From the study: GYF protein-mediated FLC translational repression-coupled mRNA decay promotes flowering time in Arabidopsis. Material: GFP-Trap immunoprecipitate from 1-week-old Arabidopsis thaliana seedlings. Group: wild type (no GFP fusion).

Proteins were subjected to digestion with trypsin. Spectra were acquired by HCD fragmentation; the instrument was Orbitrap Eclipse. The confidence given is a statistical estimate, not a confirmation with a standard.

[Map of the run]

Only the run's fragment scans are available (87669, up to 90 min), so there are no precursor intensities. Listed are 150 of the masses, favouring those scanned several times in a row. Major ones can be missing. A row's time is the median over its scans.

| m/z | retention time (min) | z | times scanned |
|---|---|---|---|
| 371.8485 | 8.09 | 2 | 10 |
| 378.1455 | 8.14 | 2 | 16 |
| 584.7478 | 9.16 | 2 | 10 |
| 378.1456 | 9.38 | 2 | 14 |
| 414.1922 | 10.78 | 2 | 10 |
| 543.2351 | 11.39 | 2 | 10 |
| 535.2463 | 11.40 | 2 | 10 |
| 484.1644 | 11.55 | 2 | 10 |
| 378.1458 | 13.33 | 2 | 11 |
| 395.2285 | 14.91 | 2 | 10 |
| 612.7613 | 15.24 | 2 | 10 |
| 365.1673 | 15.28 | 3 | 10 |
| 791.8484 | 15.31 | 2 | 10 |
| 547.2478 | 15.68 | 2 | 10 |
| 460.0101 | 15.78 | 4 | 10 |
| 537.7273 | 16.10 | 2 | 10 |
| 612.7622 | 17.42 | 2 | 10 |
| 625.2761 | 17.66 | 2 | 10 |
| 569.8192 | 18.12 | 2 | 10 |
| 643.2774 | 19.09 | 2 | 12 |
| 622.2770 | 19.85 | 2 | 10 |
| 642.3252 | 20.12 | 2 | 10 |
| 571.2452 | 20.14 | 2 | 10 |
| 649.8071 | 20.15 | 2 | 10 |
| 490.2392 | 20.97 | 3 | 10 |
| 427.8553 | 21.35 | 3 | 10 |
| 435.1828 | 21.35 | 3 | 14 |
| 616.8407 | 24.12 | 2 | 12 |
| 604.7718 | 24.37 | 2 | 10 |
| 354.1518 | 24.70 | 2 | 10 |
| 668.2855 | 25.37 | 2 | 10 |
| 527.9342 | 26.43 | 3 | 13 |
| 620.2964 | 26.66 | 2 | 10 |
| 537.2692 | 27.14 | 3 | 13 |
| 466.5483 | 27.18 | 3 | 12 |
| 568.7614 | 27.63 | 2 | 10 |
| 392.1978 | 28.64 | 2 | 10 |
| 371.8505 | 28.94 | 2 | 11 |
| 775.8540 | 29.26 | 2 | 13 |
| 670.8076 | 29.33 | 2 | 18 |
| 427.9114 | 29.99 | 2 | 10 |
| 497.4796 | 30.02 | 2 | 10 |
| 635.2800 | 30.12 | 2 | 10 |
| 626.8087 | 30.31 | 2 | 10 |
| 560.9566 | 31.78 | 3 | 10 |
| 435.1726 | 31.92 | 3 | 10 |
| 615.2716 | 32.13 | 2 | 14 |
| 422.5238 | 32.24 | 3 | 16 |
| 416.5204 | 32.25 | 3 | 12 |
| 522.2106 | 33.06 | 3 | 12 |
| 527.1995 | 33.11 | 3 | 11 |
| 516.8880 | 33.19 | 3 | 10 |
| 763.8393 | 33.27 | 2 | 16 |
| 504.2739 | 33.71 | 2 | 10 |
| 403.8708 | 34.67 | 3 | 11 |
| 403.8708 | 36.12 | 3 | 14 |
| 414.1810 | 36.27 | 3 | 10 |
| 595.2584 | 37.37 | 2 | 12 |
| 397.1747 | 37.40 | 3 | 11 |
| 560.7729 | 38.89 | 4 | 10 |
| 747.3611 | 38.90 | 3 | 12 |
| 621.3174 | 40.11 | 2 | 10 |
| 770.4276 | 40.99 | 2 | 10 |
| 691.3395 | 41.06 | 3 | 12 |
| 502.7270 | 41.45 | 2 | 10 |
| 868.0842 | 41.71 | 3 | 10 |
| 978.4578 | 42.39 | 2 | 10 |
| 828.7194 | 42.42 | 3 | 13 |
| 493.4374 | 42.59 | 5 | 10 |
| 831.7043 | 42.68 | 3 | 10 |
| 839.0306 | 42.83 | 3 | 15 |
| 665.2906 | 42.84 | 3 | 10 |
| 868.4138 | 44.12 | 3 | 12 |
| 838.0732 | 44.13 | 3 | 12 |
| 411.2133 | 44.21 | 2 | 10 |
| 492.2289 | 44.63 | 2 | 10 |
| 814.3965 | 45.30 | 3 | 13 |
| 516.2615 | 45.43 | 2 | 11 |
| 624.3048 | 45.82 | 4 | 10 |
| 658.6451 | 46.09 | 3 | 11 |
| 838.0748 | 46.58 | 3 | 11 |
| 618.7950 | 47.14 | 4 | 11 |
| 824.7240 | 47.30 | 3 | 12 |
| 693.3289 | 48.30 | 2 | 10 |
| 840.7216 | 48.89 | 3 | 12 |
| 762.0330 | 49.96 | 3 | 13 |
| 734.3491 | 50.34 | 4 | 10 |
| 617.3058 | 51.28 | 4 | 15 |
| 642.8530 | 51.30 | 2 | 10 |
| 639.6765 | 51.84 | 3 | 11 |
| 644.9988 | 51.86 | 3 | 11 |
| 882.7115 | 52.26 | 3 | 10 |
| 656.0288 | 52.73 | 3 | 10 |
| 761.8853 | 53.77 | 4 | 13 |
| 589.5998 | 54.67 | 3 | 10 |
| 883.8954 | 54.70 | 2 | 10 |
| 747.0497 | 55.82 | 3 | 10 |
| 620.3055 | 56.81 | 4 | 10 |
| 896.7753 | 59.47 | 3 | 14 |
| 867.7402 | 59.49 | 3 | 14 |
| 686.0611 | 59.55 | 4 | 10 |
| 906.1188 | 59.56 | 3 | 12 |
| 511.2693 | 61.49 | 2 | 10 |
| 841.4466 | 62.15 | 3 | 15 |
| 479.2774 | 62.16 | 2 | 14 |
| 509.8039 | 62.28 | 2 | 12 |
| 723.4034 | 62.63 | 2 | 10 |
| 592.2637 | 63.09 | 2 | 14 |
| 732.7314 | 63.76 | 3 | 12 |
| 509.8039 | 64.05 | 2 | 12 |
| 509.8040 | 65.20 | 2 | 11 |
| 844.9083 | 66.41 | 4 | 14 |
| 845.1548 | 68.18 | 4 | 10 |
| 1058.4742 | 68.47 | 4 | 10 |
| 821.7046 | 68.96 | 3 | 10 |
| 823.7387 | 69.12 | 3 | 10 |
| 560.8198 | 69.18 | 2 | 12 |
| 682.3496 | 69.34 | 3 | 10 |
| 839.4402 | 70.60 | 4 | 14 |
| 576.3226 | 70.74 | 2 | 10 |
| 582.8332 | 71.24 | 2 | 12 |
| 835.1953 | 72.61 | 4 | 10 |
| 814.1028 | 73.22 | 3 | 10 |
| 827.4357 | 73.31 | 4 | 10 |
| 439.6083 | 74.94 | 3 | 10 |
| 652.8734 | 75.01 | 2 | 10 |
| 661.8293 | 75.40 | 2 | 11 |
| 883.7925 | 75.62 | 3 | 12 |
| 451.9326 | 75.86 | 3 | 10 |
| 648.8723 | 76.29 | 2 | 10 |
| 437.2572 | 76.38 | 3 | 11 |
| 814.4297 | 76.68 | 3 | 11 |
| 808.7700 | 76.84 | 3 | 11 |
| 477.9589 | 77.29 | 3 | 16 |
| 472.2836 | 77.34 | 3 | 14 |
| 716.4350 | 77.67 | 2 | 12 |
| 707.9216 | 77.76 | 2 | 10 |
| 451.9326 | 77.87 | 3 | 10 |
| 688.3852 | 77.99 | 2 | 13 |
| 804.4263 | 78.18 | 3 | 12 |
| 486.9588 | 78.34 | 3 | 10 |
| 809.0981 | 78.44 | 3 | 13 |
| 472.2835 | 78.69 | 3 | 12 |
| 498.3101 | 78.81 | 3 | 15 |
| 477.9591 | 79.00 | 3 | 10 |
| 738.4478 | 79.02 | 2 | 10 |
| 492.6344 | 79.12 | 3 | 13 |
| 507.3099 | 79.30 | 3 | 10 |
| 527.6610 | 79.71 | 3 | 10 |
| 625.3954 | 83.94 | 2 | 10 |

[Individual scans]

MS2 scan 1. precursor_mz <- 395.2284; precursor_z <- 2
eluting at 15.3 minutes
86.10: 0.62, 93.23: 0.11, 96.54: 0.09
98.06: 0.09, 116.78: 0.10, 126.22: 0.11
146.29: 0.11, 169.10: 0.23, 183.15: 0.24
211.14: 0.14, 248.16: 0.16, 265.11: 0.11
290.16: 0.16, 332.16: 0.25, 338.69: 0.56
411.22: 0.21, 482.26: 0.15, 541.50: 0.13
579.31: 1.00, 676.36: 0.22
Annotated peaks:
m/z 86.10: immonium L/I
m/z 169.10: PA internal
m/z 183.15: a2
m/z 211.14: b2
m/z 248.16: y2
m/z 290.16: y5 2+
m/z 332.16: PAY internal
m/z 338.69: y6 2+
m/z 411.22: y3
m/z 482.26: y4
m/z 579.31: y5
m/z 676.36: y6
Best candidate: IPPAYTK - confident, 99%
Source protein: Ribulose bisphosphate carboxylase large chain (rbcL, O03042)

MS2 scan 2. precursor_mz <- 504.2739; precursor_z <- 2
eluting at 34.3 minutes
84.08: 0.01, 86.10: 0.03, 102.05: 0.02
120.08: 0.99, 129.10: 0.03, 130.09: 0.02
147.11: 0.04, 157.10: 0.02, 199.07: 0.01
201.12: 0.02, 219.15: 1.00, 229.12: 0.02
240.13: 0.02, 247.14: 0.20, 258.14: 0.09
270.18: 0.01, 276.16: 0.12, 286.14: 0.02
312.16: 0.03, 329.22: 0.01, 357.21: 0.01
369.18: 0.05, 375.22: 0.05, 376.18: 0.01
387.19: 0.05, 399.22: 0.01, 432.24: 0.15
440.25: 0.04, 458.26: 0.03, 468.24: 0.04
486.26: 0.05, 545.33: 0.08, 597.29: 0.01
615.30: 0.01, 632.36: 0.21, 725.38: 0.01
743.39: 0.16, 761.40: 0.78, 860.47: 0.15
Annotated peaks:
m/z 84.08: immonium K-NH3
m/z 86.10: immonium L/I
m/z 102.05: immonium E
m/z 120.08: immonium F
m/z 129.10: y1-H2O
m/z 130.09: y1-NH3
m/z 147.11: y1
m/z 157.10: GV internal
m/z 201.12: SL internal
m/z 219.15: a2
m/z 229.12: VE internal
m/z 247.14: b2
m/z 258.14: y2-H2O
m/z 270.18: LGV internal
m/z 276.16: y2
m/z 286.14: GVE internal
m/z 357.21: y3-H2O
m/z 375.22: y3
m/z 376.18: b3
m/z 387.19: ESLG internal
m/z 399.22: LGVE internal
m/z 432.24: y4
m/z 545.33: y5
m/z 632.36: y6
m/z 743.39: y7-H2O
m/z 761.40: y7
m/z 860.47: y8
Best candidate: FVESLGVEK - confident, 99%
Source protein: Ribulose bisphosphate carboxylase/oxygenase activase, chloroplastic (RCA, P10896)

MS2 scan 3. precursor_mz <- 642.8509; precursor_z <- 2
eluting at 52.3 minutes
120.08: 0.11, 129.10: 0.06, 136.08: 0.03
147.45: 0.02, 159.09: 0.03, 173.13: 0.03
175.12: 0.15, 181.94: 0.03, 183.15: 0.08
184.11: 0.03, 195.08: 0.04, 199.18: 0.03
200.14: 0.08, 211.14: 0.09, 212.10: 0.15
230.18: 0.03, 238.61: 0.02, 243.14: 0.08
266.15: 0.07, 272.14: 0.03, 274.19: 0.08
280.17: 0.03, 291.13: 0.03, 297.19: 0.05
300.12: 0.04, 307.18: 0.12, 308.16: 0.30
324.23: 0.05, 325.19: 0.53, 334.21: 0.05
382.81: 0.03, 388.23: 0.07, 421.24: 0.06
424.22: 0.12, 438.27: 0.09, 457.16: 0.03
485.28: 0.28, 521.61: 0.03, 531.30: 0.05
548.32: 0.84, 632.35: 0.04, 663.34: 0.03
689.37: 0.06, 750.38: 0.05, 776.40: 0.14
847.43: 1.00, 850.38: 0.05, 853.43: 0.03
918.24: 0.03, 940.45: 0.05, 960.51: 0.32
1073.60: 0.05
Annotated peaks:
m/z 136.08: immonium Y
m/z 175.12: y1
m/z 183.15: PI-CO internal
m/z 184.11: a2
m/z 195.08: b2-NH3
m/z 211.14: PI internal
m/z 212.10: b2
m/z 297.19: a3
m/z 300.12: PSD internal
m/z 307.18: b3-H2O
m/z 308.16: b3-NH3
m/z 324.23: PIL internal
m/z 325.19: b3
m/z 421.24: b4-NH3
m/z 424.22: y7 2+
m/z 438.27: b4
m/z 531.30: y4-NH3
m/z 548.32: y4
m/z 663.34: y5
m/z 750.38: y6
m/z 847.43: y7
m/z 960.51: y8
m/z 1073.60: y9
Best candidate: NPILPSDPYLR - confident, 99%
Source protein: Glutathione S-transferase U19 (GSTU19, Q9ZRW8)

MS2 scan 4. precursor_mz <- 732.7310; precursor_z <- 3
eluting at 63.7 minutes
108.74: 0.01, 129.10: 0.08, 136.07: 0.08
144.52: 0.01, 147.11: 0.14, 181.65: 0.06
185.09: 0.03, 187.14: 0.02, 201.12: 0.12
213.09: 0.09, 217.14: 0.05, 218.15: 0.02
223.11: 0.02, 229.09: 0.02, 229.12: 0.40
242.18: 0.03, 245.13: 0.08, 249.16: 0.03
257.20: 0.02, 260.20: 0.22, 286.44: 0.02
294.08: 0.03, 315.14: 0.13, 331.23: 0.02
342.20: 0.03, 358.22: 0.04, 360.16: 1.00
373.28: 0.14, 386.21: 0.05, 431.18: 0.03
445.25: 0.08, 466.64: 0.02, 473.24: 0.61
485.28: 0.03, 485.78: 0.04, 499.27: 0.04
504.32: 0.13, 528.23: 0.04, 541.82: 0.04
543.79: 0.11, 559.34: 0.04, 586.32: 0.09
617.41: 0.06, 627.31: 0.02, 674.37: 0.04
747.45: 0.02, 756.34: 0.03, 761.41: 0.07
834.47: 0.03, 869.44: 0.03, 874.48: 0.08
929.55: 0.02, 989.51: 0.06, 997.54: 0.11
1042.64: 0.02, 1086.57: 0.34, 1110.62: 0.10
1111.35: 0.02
Annotated peaks:
m/z 129.10: b2 2+
m/z 136.07: immonium Y
m/z 147.11: y1
m/z 201.12: y2-NH3
m/z 218.15: y2
m/z 257.20: b2
m/z 331.23: y3
m/z 342.20: VEL internal
m/z 431.18: DLSD internal
m/z 499.27: b8 2+
m/z 528.23: PDLSD internal
m/z 543.79: y10 2+
m/z 559.34: y5
m/z 674.37: y6
m/z 761.41: y7
m/z 834.47: b7
m/z 874.48: y8
m/z 989.51: y9
m/z 997.54: b8
m/z 1086.57: y10
m/z 1110.62: b9
Best candidate: KKFETLSYLPDLSDVELAK - confident, 99%
Source protein: Ribulose bisphosphate carboxylase small subunit 2B, chloroplastic (RBCS-2B, P10797) (or a close relative)

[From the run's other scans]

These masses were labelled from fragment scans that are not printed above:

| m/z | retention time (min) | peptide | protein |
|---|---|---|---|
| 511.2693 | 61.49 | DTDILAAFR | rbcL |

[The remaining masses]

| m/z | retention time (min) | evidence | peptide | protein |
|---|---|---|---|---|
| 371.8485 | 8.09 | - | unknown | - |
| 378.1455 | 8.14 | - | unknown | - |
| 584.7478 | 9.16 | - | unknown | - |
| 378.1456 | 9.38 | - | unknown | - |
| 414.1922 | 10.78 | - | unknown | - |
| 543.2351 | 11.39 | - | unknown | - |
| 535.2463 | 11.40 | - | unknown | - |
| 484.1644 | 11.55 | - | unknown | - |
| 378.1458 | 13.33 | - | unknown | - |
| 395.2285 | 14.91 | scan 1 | IPPAYTK | rbcL |
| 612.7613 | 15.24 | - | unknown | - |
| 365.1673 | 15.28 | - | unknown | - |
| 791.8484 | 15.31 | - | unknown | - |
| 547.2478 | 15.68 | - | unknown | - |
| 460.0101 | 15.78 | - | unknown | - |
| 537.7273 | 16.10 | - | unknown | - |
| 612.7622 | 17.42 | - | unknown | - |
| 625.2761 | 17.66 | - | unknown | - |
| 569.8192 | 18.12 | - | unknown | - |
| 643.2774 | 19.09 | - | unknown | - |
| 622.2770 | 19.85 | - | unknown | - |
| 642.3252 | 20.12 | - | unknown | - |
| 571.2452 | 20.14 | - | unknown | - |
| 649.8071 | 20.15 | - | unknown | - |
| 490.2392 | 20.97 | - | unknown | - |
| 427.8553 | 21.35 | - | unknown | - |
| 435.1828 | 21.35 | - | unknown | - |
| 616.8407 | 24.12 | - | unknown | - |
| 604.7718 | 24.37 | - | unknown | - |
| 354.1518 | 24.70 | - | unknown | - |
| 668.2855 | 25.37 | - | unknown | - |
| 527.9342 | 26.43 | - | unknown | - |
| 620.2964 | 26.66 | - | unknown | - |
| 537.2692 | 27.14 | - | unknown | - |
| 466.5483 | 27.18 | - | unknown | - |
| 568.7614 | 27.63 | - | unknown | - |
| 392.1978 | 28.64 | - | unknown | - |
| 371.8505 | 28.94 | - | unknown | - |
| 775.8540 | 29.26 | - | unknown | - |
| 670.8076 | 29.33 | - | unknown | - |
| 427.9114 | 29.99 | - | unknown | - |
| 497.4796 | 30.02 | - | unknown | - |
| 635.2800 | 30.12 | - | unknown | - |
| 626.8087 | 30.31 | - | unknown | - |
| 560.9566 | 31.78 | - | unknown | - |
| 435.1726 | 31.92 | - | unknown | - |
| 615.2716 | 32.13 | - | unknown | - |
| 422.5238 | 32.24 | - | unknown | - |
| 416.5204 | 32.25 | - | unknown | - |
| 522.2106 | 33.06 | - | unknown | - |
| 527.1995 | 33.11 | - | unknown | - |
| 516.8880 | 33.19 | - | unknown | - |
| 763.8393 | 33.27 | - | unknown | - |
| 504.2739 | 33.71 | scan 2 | FVESLGVEK | RCA |
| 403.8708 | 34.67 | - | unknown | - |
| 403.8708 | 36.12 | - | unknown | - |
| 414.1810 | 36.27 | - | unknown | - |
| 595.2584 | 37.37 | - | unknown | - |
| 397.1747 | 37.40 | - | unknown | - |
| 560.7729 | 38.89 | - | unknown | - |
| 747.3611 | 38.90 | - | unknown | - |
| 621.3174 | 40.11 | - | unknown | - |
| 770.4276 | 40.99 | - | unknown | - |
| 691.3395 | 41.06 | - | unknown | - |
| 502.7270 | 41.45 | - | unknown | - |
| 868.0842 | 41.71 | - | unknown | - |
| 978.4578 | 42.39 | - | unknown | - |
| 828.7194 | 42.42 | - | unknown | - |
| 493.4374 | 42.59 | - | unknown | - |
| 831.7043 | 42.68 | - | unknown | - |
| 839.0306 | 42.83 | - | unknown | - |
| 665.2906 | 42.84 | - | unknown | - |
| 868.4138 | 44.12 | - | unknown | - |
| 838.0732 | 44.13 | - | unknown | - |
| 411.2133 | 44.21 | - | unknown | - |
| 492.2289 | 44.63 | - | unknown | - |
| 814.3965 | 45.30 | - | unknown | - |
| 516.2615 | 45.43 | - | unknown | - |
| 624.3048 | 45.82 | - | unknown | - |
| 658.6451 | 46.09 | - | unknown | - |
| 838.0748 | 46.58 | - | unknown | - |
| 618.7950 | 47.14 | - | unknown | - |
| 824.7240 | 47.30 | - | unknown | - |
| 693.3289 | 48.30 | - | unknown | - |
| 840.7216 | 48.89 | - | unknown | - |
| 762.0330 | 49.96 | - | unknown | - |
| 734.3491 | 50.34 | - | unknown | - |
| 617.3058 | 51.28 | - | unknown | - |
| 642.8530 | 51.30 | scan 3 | NPILPSDPYLR | GSTU19 |
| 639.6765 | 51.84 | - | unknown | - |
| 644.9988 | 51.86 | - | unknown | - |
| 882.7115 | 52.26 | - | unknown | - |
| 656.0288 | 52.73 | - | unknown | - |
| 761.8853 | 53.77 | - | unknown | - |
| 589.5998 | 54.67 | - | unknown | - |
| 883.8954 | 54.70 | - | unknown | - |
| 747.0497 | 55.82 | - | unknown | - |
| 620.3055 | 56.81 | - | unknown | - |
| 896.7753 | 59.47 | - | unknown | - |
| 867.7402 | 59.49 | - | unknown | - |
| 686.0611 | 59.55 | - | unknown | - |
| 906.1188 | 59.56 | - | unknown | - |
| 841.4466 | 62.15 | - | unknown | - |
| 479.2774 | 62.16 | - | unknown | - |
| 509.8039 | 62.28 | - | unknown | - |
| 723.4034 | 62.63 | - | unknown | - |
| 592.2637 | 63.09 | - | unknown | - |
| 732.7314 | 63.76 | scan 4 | KKFETLSYLPDLSDVELAK | RBCS-2B (or a close relative) |
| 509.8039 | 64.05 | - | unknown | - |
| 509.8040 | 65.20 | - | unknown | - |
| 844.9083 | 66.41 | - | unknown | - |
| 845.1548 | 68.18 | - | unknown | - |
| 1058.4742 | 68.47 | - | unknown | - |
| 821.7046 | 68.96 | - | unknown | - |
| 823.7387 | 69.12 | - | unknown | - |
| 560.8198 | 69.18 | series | probably an ethoxylated polymer, in a series 44.026 Da apart in neutral mass | - |
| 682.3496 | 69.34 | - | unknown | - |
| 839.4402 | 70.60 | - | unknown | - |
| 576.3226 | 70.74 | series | probably an ethoxylated polymer, in a series 44.026 Da apart in neutral mass | - |
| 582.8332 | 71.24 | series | probably an ethoxylated polymer, in a series 44.026 Da apart in neutral mass | - |
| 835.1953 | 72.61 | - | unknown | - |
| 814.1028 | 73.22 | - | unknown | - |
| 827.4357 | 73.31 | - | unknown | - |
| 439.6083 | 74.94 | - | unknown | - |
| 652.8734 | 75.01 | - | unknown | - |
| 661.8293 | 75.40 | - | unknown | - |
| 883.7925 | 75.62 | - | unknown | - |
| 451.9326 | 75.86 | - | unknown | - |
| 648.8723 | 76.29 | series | probably an ethoxylated polymer, in a series 44.026 Da apart in neutral mass | - |
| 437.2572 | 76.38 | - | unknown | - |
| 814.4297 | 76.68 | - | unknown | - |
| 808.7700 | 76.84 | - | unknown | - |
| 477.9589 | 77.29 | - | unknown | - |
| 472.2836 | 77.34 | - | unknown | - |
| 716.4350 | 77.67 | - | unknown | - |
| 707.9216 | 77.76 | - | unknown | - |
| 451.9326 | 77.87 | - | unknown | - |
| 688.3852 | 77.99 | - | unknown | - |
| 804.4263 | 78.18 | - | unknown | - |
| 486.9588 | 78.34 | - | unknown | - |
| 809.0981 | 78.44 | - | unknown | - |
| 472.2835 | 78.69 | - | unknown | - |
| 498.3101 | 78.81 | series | probably an ethoxylated polymer, in a series 44.026 Da apart in neutral mass | - |
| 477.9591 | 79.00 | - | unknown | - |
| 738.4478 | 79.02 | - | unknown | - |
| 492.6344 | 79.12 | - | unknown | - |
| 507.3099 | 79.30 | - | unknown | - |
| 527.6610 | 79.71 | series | probably an ethoxylated polymer, in a series 44.026 Da apart in neutral mass | - |
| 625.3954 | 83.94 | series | probably an ethoxylated polymer, in a series 44.026 Da apart in neutral mass | - |

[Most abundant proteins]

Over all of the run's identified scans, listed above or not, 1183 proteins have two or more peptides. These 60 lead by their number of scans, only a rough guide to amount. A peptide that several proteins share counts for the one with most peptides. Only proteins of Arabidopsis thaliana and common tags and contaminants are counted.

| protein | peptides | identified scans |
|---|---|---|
| Trypsin (P00761, Sus scrofa), a common contaminant | 16 | 106 |
| Keratin, type II cytoskeletal 1 (KRT1, P04264, Homo sapiens), a common contaminant | 31 | 97 |
| Glyceraldehyde-3-phosphate dehydrogenase GAPC2, cytosolic (GAPC2, Q9FX54) | 29 | 90 |
| (S)-2-hydroxy-acid oxidase (AT9943_LOCUS11023, A0A7G2EKV9) | 27 | 90 |
| Ribulose bisphosphate carboxylase large chain (rbcL, O03042) | 22 | 80 |
| ATP synthase subunit beta-1, mitochondrial (At5g08670, P83483) (or a close relative) | 20 | 79 |
| S-adenosylmethionine synthase 3 (METK3, Q9SJL8) | 22 | 78 |
| Glyceraldehyde-3-phosphate dehydrogenase GAPA1, chloroplastic (GAPA1, P25856) | 18 | 66 |
| L-ascorbate peroxidase 1, cytosolic (APX1, Q05431) | 17 | 66 |
| Elongation factor 1-alpha 1 (A1, P0DH99) | 19 | 65 |
| Catalase-3 (CAT3, Q42547) | 20 | 64 |
| Ribulose bisphosphate carboxylase small subunit 1A, chloroplastic (RBCS-1A, P10795) | 13 | 63 |
| Fructose-bisphosphate aldolase 8, cytosolic (FBA8, Q9LF98) | 17 | 62 |
| ATP synthase subunit beta, chloroplastic (atpB, P19366) | 16 | 62 |
| Elongation factor 2 (LOS1, Q9ASR1) | 27 | 60 |
| Phosphoglycerate kinase 1, chloroplastic (PGK1, Q9LD57) | 20 | 60 |
| Keratin, type I cytoskeletal 10 (KRT10, P13645, Homo sapiens), a common contaminant | 23 | 59 |
| Keratin, type I cytoskeletal 9 (KRT9, P35527, Homo sapiens), a common contaminant | 17 | 58 |
| Heat shock 70 kDa protein 1 (HSP70-1, P22953) | 20 | 54 |
| Glycine dehydrogenase (decarboxylating) 2, mitochondrial (GLDP2, O80988) | 22 | 50 |
| Ribulose bisphosphate carboxylase/oxygenase activase, chloroplastic (RCA, P10896) | 19 | 49 |
| Geranylgeranyl diphosphate reductase, chloroplastic (CHLP, Q9CA67) | 15 | 48 |
| Catalase-2 (CAT2, P25819) | 12 | 48 |
| 5-methyltetrahydropteroyltriglutamate--homocysteine methyltransferase 1 (MS1, O50008) | 21 | 47 |
| ATP synthase subunit alpha, chloroplastic (atpA, P56757) | 15 | 47 |
| Tubulin beta-7 chain (TUBB7, P29515) | 15 | 46 |
| Tripeptidyl-peptidase 2 (TPP2, F4JVN6) | 22 | 43 |
| Glyceraldehyde-3-phosphate dehydrogenase GAPB, chloroplastic (GAPB, P25857) | 17 | 43 |
| ATP synthase subunit alpha, mitochondrial (ATPA, P92549) | 16 | 43 |
| Aminomethyltransferase, mitochondrial (GDCST, O65396) | 15 | 43 |
| Glutamate--glyoxylate aminotransferase 1 (GGAT1, Q9LR30) | 20 | 42 |
| Nitrilase 1 (NIT1, P32961) | 14 | 42 |
| Clathrin heavy chain 2 (CHC2, Q0WLB5) | 20 | 39 |
| Heat shock 70 kDa protein BIP2 (BIP2, Q39043) | 14 | 35 |
| Bifunctional enolase 2/transcriptional activator (ENO2, P25696) | 13 | 35 |
| Large ribosomal subunit protein uL3z (ARP1, P17094) | 12 | 35 |
| Phosphoenolpyruvate carboxylase 2 (PPC2, Q5GM68) | 18 | 34 |
| Pyruvate kinase (At2g36580, Q9SJQ0) | 14 | 33 |
| ADP,ATP carrier protein 1, mitochondrial (AAC1, P31167) | 12 | 33 |
| Lipoxygenase 2, chloroplastic (LOX2, P38418) | 17 | 32 |
| Glycine--tRNA ligase, mitochondrial 1 (At1g29880, O23627) | 14 | 32 |
| Actin-7 (ACT7, P53492) | 12 | 32 |
| Thioredoxin H3 (TRX3, Q42403) | 8 | 32 |
| Transketolase-1, chloroplastic (TKL-1, Q8RWV0) | 14 | 31 |
| Keratin, type II cytoskeletal 2 epidermal (KRT2, P35908, Homo sapiens), a common contaminant | 12 | 31 |
| Ferredoxin-dependent glutamate synthase 1, chloroplastic/mitochondrial (GLU1, Q9ZNZ7) | 17 | 30 |
| 1,4-alpha-glucan-branching enzyme 2-2, chloroplastic/amyloplastic (SBE2.2, Q9LZS3) | 16 | 30 |
| Eukaryotic initiation factor 4A-1 (EIF4A1, P41376) | 14 | 30 |
| Serine hydroxymethyltransferase 1, mitochondrial (SHM1, Q9SZJ5) | 13 | 30 |
| Serine/threonine-protein kinase VIK (VIK, Q9XI87) | 13 | 30 |
| Elongation factor Tu, chloroplastic (TUFA, P17745) | 12 | 30 |
| DEAD-box ATP-dependent RNA helicase 3, chloroplastic (RH3, Q8L7S8) | 11 | 30 |
| Carbamoyl phosphate synthase arginine-specific large chain, chloroplastic (CARB, Q42601) | 14 | 29 |
| ATP sulfurylase 1, chloroplastic (APS1, Q9LIK9) | 12 | 29 |
| Heat shock 70 kDa protein 7, chloroplastic (HSP70-7, Q9LTX9) | 11 | 29 |
| Glycine dehydrogenase (decarboxylating) 1, mitochondrial (GLDP1, Q94B78) | 11 | 29 |
| hypothetical protein (AT9943_LOCUS17567, A0A7G2F3G0) | 14 | 28 |
| Malate dehydrogenase 1, cytoplasmic (MDH1, P93819) | 13 | 28 |
| Trans-cinnamate 4-monooxygenase (CYP73A5, P92994) | 13 | 28 |
| V-type proton ATPase catalytic subunit A (VHA-A, O23654) | 12 | 28 |